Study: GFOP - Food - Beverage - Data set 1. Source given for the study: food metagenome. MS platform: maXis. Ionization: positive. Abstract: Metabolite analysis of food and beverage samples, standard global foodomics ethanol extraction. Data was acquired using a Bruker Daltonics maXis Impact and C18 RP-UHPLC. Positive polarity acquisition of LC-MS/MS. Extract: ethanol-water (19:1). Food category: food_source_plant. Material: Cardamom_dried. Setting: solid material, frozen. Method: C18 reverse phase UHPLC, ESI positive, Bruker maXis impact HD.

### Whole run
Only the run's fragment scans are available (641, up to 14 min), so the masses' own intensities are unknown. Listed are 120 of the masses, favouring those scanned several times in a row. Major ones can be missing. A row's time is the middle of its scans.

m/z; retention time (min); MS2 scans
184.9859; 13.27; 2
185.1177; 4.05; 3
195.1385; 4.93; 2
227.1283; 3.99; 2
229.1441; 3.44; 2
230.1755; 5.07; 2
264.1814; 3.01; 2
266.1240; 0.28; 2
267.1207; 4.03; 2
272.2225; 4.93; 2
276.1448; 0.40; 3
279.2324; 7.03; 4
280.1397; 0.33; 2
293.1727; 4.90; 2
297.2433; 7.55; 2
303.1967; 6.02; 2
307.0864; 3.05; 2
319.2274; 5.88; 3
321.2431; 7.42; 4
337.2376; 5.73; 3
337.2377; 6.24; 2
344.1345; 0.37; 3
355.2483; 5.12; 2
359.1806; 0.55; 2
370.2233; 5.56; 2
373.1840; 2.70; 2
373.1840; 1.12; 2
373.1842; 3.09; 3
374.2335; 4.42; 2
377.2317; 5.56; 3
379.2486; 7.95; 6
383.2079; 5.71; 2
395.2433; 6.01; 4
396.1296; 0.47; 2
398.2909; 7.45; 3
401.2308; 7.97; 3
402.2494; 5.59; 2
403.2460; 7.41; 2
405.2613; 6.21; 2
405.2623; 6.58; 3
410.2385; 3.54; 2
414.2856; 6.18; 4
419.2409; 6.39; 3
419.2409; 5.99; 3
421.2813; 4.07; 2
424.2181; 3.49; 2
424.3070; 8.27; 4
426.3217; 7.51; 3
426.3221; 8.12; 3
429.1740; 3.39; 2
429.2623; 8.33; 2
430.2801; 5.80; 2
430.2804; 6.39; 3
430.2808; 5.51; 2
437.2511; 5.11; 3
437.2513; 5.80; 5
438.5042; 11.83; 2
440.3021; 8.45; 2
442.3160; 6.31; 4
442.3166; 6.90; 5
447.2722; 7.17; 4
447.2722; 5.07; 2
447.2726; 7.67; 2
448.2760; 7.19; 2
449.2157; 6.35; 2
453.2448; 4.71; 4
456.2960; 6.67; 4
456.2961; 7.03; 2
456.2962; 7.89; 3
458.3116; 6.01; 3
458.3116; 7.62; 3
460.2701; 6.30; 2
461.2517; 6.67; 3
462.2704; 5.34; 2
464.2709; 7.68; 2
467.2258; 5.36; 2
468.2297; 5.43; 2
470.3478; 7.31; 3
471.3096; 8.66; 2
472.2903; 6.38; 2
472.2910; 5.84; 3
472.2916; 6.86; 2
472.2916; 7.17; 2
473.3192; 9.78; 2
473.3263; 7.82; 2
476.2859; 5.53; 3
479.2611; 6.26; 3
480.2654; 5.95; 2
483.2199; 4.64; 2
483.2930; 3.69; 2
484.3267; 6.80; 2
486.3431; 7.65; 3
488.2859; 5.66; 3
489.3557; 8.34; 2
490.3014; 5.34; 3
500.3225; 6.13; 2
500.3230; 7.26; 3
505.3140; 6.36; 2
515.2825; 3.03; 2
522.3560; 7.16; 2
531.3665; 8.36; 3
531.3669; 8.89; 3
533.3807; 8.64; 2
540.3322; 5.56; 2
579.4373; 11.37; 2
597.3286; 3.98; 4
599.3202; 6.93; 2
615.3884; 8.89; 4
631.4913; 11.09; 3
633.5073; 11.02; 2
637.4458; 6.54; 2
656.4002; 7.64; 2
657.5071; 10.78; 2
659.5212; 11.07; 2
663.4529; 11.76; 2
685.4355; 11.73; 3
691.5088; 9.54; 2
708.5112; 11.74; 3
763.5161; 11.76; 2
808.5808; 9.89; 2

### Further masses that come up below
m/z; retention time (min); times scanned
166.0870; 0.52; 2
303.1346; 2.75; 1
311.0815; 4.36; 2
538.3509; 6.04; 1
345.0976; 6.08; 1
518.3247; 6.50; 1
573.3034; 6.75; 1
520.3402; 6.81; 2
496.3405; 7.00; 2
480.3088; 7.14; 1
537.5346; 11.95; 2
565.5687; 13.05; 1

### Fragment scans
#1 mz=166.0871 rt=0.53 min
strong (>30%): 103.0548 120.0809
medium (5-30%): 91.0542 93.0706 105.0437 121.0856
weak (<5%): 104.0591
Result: Phenylalanine, C9H11NO2, [M+H]+, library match (level 2). SMILES c1ccc(CC(N)C(=O)O)cc1.
Peak formulas, by exact mass: 120.0809 C8H10N+ phenylalanine immonium; 103.0548 C8H7+ loss of CH5NO2; 93.0706 C7H9+ (piece *Cc1ccccc1); 91.0542 C7H7+ benzyl/tropylium

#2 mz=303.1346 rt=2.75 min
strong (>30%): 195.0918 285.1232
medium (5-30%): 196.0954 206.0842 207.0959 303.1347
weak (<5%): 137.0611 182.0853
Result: Tentatively Aspergillspin B, OCC(O)C(O)CC(O)c1nccc2c1[nH]c1ccccc12 (C16H18N2O4, [M+H]+). Estimated probability 0.63.
Peak formulas, by exact mass: 303.1347 C16H19N2O4+ (precursor); 285.1232 C16H17N2O3+ loss of H2O; 195.0918 C13H11N2+; 137.0611 C8H9O2+
Possible structures for C16H18N2O4 [M+H]+ (probability): Aspergillspin B, OCC(O)C(O)CC(O)c1nccc2c1[nH]c1ccccc12, p=63%; other, p=37%

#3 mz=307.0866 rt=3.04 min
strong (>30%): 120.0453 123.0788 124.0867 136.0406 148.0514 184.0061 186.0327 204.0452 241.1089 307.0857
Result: Likely Cc1cc(C)nc(NS(=O)(=O)c2ccc(NC=O)cc2)n1 (C13H14N4O3S, [M+H]+). Estimated probability 0.72. Likely class: Benzene and substituted derivatives.
Peak formulas, by exact mass: 307.0857 C13H15N4O3S+ (precursor); 241.1089 C13H13N4O+ loss of H2O2S; 204.0452 C6H10N3O3S+; 186.0327 C11H6O3+•; 184.0061 C7H6NO3S+ (piece *S(=O)(=O)c1ccc(NC=O)cc1); 148.0514 C7H6N3O+; 136.0406 C7H6NO2+; 124.0867 C6H10N3+ (piece *Nc1nc(C)cc(C)n1); 123.0788 C6H9N3+•; 120.0453 C7H6NO+ (piece *c1ccc(NC=O)cc1)
Possible structures for C13H14N4O3S [M+H]+ (probability): Cc1cc(C)nc(NS(=O)(=O)c2ccc(NC=O)cc2)n1, p=72%; other, p=28%

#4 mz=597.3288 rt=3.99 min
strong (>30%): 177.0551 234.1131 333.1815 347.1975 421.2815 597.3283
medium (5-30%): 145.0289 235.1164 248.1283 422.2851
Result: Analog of Di-feruloyl-spermidine (COc1cc(C=CC(=O)NCCCCNCCCNC(=O)C=Cc2ccc(O)c(OC)c2)ccc1O); mass difference +99.0684, +C5H9NO. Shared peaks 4, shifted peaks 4. Ion C32H45N4O7+, neutral C32H44N4O7. The formula is firmer than the structure.
Peak formulas, by exact mass: 597.3283 C32H45N4O7+ (precursor); 421.2815 C22H37N4O4+; 333.1815 C18H25N2O4+; 234.1131 C13H16NO3+; 177.0551 C10H9O3+; 145.0289 C9H5O2+

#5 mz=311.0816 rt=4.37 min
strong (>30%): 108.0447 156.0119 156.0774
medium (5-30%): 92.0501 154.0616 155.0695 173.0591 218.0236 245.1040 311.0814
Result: Likely Sulfadimethoxine, COc1cc(NS(=O)(=O)c2ccc(N)cc2)nc(OC)n1 (C12H14N4O4S, [M+H]+). Estimated probability 0.79.
Peak formulas, by exact mass: 311.0814 C12H15N4O4S+ (precursor); 245.1040 C12H13N4O2+ loss of H2O2S; 218.0236 C6H8N3O4S+ (piece *S(=O)(=O)Nc1cc(OC)nc(OC)n1); 156.0774 C6H10N3O2+ (piece *Nc1cc(OC)nc(OC)n1); 156.0119 C6H6NO2S+ (piece *S(=O)(=O)c1ccc(N)cc1); 154.0616 C6H8N3O2+ (piece *Nc1cc(OC)nc(OC)n1); 108.0447 C6H6NO+; 92.0501 C6H6N+ (piece *c1ccc(N)cc1)
Possible structures for C12H14N4O4S [M+H]+ (probability): Sulfadimethoxine, COc1cc(NS(=O)(=O)c2ccc(N)cc2)nc(OC)n1, p=79%; sulphamoprine, COc1cc(OC)nc(NS(=O)(=O)c2ccc(N)cc2)n1, p=9%; Sulfadoxine, COc1ncnc(NS(=O)(=O)c2ccc(N)cc2)c1OC, p=5%; other, p=7%

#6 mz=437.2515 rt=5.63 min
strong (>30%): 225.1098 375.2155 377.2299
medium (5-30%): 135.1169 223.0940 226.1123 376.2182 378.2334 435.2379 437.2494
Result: Likely formula C22H38O7 ([M+Na]+, ion C22H38NaO7+). Estimated probability 0.77.
Peak formulas, by exact mass: 437.2494 C22H38NaO7+ (precursor); 377.2299 C20H34NaO5+ loss of C2H4O2; 375.2155 C20H32NaO5+ loss of C2H6O2; 225.1098 C10H18NaO4+; 223.0940 C10H16NaO4+

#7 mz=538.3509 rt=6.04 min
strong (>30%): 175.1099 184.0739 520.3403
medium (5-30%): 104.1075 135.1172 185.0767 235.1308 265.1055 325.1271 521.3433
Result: Likely the lipid LPC 18:1;O (C26H52NO8P, [M+H]+). Estimated probability 0.75.
Peak formulas, by exact mass: 520.3403 C26H51NO7P+ loss of H2O; 184.0739 C5H15NO4P+; 104.1075 C5H14NO+

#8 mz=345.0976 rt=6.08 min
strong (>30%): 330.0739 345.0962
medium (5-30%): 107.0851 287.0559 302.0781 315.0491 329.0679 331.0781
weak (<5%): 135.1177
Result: Likely Pachypodol, COc1cc(O)c2c(=O)c(OC)c(-c3ccc(O)c(OC)c3)oc2c1 or a close isomer (C18H16O7, [M+H]+). Estimated probability 0.83.
Peak formulas, by exact mass: 345.0962 C18H17O7+ (precursor); 330.0739 C17H14O7+•; 329.0679 C17H13O7+ loss of CH4; 287.0559 C15H11O6+ loss of C3H6O; 107.0851 C8H11+
Possible structures for C18H16O7 [M+H]+ (probability): Pachypodol, COc1cc(O)c2c(=O)c(OC)c(-c3ccc(O)c(OC)c3)oc2c1, p=32%; Ayanin, COc1cc(O)c2c(=O)c(OC)c(-c3ccc(OC)c(O)c3)oc2c1, p=11%; other, p=57%

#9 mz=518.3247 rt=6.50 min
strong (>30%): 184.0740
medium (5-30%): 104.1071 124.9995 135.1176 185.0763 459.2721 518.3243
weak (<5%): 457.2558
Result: LPC 18:3, C26H48NO7P, [M+H]+; lysophosphatidylcholine by its class-specific fragments. The chain is known only by its carbons and double bonds.
Peak formulas, by exact mass: 518.3243 C26H49NO7P+ (precursor); 184.0740 C5H15NO4P+; 124.9995 C2H6O4P+; 104.1071 C5H14NO+

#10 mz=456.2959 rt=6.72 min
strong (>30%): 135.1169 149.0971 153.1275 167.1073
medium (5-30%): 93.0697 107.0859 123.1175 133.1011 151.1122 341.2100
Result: Likely formula C24H38O7 ([M+NH4]+, ion C24H42NO7+). Estimated probability 0.98.
Peak formulas, by exact mass: 167.1073 C10H15O2+; 149.0971 C10H13O+; 107.0859 C8H11+; 93.0697 C7H9+

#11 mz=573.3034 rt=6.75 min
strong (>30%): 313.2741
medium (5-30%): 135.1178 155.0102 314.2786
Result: Likely the lipid LPI 16:0 (C25H49O12P, [M+H]+). Estimated probability 0.89.
Peak formulas, by exact mass: 313.2741 C19H37O3+; 155.0102 C3H8O5P+

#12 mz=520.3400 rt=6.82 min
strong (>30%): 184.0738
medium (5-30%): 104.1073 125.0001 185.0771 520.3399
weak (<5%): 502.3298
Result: [M+H]+ of LPC 18:2, C26H50NO7P (rule-based lipid annotation).
Peak formulas, by exact mass: 520.3399 C26H51NO7P+ (precursor); 502.3298 C26H49NO6P+ loss of H2O; 184.0738 C5H15NO4P+; 125.0001 C2H6O4P+; 104.1073 C5H14NO+

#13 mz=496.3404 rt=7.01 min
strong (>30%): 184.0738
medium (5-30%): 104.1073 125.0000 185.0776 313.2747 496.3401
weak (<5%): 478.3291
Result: [M+H]+ of LPC 16:0, C24H50NO7P (rule-based lipid annotation). The spectrum gives chain length, not branching or attachment site.
Peak formulas, by exact mass: 496.3401 C24H51NO7P+ (precursor); 478.3291 C24H49NO6P+ loss of H2O; 313.2747 C19H37O3+; 184.0738 C5H15NO4P+; 125.0000 C2H6O4P+; 104.1073 C5H14NO+

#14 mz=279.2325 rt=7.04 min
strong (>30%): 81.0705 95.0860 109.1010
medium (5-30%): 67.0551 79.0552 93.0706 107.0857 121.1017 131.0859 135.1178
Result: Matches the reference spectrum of FA 18:3: C18H30O2, ion [M+H]+.
Peak formulas, by exact mass: 131.0859 C10H11+; 109.1010 C8H13+; 107.0857 C8H11+; 95.0860 C7H11+; 93.0706 C7H9+; 81.0705 C6H9+; 79.0552 C6H7+; 67.0551 C5H7+

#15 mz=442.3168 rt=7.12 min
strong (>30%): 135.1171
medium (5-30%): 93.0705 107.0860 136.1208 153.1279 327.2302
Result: Likely formula C24H40O6 ([M+NH4]+, ion C24H44NO6+). Estimated probability 0.98. Likely class: Prenol lipids.
Peak formulas, by exact mass: 107.0860 C8H11+; 93.0705 C7H9+

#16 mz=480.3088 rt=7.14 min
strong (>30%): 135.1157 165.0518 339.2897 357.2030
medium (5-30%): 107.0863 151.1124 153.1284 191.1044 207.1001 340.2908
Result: Fragments are those of a lysophosphatidylethanolamine. Mass fits LPE 18:1, C23H46NO7P, as [M+H]+.
Peak formulas, by exact mass: 339.2897 C21H39O3+; 107.0863 C8H11+

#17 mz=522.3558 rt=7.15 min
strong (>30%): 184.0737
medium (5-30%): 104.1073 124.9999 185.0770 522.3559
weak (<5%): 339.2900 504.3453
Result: lysophosphatidylcholine; LPC 18:1; C26H52NO7P; [M+H]+. The chain is known only by its carbons and double bonds.
Peak formulas, by exact mass: 522.3559 C26H53NO7P+ (precursor); 504.3453 C26H51NO6P+ loss of H2O; 339.2900 C21H39O3+; 184.0737 C5H15NO4P+; 124.9999 C2H6O4P+; 104.1073 C5H14NO+

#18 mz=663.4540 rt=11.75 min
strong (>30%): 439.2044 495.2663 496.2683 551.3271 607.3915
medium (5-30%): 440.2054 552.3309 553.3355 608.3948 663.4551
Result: Level 2: Tris(2,4-di-tert-butylphenyl)phosphate | C42H63O4P | [M+H]+ | CC(C)(C)c1ccc(OP(=O)(Oc2ccc(C(C)(C)C)cc2C(C)(C)C)Oc2ccc(C(C)(C)C)cc2C(C)(C)C)c(C(C)(C)C)c1 A positional isomer or stereoisomer could give the same spectrum.
Peak formulas, by exact mass: 663.4551 C42H64O4P+ (precursor); 607.3915 C38H56O4P+ loss of C4H8; 495.2663 C30H40O4P+; 439.2044 C26H32O4P+

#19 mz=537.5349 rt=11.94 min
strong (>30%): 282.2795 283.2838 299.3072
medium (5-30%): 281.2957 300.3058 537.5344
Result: Tentatively N-[2-(hexadecanoylamino)ethyl]hexadecanamide, CCCCCCCCCCCCCCCC(=O)NCCNC(=O)CCCCCCCCCCCCCCC or a related isomer (C34H68N2O2, [M+H]+). Estimated probability 0.68.
Peak formulas, by exact mass: 537.5344 C34H69N2O2+ (precursor); 299.3072 C18H39N2O+; 282.2795 C18H36NO+; 281.2957 C18H37N2+

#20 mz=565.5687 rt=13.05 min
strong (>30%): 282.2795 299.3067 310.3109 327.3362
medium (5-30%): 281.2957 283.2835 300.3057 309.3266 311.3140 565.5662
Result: Tentatively N-[2-(hexadecanoylamino)ethyl]octadecanamide, CCCCCCCCCCCCCCCCCC(=O)NCCNC(=O)CCCCCCCCCCCCCCC or a related isomer (C36H72N2O2, [M+H]+). Estimated probability 0.64.
Peak formulas, by exact mass: 565.5662 C36H73N2O2+ (precursor); 310.3109 C20H40NO+; 309.3266 C20H41N2+; 299.3067 C18H39N2O+; 282.2795 C18H36NO+; 281.2957 C18H37N2+

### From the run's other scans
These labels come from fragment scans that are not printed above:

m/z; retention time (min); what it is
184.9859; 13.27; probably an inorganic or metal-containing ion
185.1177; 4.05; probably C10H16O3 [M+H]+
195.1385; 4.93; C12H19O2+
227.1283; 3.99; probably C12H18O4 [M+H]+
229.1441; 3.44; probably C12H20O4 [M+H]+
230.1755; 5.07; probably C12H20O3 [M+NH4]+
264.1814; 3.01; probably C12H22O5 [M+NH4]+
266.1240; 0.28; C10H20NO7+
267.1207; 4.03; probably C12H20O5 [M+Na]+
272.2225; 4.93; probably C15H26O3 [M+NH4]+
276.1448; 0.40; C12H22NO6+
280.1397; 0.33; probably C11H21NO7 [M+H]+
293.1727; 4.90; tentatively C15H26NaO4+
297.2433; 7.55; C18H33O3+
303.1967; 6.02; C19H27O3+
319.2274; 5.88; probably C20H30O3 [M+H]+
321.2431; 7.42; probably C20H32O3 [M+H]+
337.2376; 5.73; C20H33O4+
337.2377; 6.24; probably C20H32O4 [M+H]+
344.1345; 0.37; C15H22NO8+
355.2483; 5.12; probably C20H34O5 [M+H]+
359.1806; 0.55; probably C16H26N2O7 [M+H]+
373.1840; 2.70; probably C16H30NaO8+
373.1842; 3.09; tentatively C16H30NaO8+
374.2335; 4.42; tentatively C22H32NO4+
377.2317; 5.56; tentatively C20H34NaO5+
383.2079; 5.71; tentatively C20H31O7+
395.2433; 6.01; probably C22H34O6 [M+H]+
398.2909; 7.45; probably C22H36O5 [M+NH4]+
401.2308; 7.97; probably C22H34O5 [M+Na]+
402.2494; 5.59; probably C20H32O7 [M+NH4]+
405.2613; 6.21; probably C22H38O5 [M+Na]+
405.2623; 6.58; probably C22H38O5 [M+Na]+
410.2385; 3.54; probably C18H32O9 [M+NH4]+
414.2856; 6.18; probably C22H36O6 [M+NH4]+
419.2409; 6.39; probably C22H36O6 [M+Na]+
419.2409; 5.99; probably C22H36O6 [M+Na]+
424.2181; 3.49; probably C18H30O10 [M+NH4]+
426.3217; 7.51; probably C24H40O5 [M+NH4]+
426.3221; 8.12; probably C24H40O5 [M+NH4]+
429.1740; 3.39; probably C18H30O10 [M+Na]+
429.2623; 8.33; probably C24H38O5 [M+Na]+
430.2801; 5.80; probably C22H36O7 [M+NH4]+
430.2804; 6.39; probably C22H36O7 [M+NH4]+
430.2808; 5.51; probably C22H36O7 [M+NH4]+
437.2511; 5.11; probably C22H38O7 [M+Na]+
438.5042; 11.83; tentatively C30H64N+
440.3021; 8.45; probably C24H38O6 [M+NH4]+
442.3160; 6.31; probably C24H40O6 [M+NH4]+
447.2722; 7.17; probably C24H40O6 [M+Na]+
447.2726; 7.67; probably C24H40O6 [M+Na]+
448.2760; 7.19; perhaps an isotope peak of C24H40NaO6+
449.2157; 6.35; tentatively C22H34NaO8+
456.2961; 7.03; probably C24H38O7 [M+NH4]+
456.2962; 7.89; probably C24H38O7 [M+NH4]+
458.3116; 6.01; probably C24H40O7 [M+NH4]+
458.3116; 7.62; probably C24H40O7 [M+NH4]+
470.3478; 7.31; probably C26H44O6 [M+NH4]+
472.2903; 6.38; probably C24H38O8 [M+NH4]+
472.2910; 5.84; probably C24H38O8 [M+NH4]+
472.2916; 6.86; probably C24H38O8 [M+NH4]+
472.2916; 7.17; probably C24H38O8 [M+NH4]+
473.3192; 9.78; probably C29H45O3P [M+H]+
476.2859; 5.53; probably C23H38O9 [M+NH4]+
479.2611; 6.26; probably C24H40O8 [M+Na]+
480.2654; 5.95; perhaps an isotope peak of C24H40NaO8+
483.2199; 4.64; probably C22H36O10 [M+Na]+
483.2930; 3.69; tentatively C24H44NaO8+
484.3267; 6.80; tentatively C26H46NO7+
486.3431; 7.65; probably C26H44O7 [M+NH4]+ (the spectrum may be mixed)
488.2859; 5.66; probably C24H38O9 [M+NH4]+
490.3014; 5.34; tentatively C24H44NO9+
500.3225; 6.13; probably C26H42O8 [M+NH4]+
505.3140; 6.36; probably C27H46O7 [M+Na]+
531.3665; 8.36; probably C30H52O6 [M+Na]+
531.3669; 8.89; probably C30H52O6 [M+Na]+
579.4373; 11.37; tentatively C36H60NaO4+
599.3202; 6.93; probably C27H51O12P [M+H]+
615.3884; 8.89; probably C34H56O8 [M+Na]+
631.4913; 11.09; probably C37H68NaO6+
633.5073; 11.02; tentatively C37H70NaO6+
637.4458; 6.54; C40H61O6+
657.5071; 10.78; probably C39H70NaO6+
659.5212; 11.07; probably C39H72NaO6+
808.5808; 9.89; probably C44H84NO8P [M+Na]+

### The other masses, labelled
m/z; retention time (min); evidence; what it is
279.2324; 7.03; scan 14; putatively FA 18:3, C18H30O2 [M+H]+
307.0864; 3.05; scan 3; likely Cc1cc(C)nc(NS(=O)(=O)c2ccc(NC=O)cc2)n1, C13H14N4O3S [M+H]+
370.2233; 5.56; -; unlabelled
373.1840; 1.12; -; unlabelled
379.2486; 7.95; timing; probably [M+H]+ of the molecule that gives 401.2308 (C22H34O5)
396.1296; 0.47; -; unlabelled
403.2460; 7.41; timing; probably [M+Na]+ of the molecule that gives 398.2909 (C22H36O5)
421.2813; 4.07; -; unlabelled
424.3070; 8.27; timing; probably [M+NH4]+ of the molecule that gives 429.2623 (C24H38O5)
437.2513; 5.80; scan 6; probably C22H38O7 [M+Na]+
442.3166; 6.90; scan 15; probably C24H40O6 [M+NH4]+
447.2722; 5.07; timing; probably [2M+Na]+ of the molecule that gives 230.1755 (C12H20O3)
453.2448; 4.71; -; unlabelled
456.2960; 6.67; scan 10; probably C24H38O7 [M+NH4]+
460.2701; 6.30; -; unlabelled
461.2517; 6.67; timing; probably [M+Na]+ of the molecule that gives 456.2960 (C24H38O7)
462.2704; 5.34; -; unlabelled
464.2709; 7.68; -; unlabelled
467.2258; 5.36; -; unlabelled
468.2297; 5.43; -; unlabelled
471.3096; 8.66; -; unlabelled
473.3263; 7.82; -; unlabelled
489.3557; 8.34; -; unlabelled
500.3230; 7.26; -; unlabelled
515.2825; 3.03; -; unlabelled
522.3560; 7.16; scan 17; LPC 18:1, C26H52NO7P [M+H]+
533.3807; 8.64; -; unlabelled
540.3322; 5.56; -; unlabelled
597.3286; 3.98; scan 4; C32H45N4O7+
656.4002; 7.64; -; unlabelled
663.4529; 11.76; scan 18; putatively Tris(2,4-di-tert-butylphenyl)phosphate, C42H63O4P [M+H]+, usually a lab contaminant
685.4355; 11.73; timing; probably [M+Na]+ of the molecule that gives 663.4529 (putatively Tris(2,4-di-tert-butylphenyl)phosphate), usually a lab contaminant
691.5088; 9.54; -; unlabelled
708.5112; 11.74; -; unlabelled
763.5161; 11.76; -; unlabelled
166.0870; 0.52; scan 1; putatively Phenylalanine, C9H11NO2 [M+H]+
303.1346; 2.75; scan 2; tentatively Aspergillspin B, C16H18N2O4 [M+H]+
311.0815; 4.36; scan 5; likely Sulfadimethoxine, C12H14N4O4S [M+H]+, often an added standard
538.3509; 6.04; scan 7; likely LPC 18:1;O, C26H52NO8P [M+H]+
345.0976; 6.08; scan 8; likely Pachypodol or an isomer, C18H16O7 [M+H]+
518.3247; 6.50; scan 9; LPC 18:3, C26H48NO7P [M+H]+
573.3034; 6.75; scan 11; likely LPI 16:0, C25H49O12P [M+H]+
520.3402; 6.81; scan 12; LPC 18:2, C26H50NO7P [M+H]+
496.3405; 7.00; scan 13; LPC 16:0, C24H50NO7P [M+H]+
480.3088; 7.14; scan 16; LPE 18:1, C23H46NO7P [M+H]+
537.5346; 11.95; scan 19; tentatively N-[2-(hexadecanoylamino)ethyl]hexadecanamide or an isomer, C34H68N2O2 [M+H]+, usually a lab contaminant
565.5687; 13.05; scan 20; tentatively N-[2-(hexadecanoylamino)ethyl]octadecanamide or an isomer, C36H72N2O2 [M+H]+, usually a lab contaminant

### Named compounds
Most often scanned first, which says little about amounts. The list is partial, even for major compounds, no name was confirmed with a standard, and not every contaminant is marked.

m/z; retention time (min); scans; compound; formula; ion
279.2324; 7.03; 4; putatively FA 18:3; C18H30O2; [M+H]+
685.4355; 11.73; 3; putatively Tris(2,4-di-tert-butylphenyl)phosphate, usually a lab contaminant; C42H63O4P; probably [M+Na]+
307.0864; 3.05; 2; likely Cc1cc(C)nc(NS(=O)(=O)c2ccc(NC=O)cc2)n1; C13H14N4O3S; [M+H]+
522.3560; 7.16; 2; LPC 18:1; C26H52NO7P; [M+H]+
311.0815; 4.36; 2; likely Sulfadimethoxine, often an added standard; C12H14N4O4S; [M+H]+
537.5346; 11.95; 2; tentatively N-[2-(hexadecanoylamino)ethyl]hexadecanamide or an isomer, usually a lab contaminant; C34H68N2O2; [M+H]+
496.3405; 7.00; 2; LPC 16:0; C24H50NO7P; [M+H]+
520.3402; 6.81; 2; LPC 18:2; C26H50NO7P; [M+H]+
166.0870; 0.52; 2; putatively Phenylalanine; C9H11NO2; [M+H]+
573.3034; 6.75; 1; likely LPI 16:0; C25H49O12P; [M+H]+
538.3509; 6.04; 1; likely LPC 18:1;O; C26H52NO8P; [M+H]+
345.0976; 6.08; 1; likely Pachypodol or an isomer; C18H16O7; [M+H]+
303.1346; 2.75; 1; tentatively Aspergillspin B; C16H18N2O4; [M+H]+
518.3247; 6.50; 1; LPC 18:3; C26H48NO7P; [M+H]+
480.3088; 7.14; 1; LPE 18:1; C23H46NO7P; [M+H]+
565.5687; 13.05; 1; tentatively N-[2-(hexadecanoylamino)ethyl]octadecanamide or an isomer, usually a lab contaminant; C36H72N2O2; [M+H]+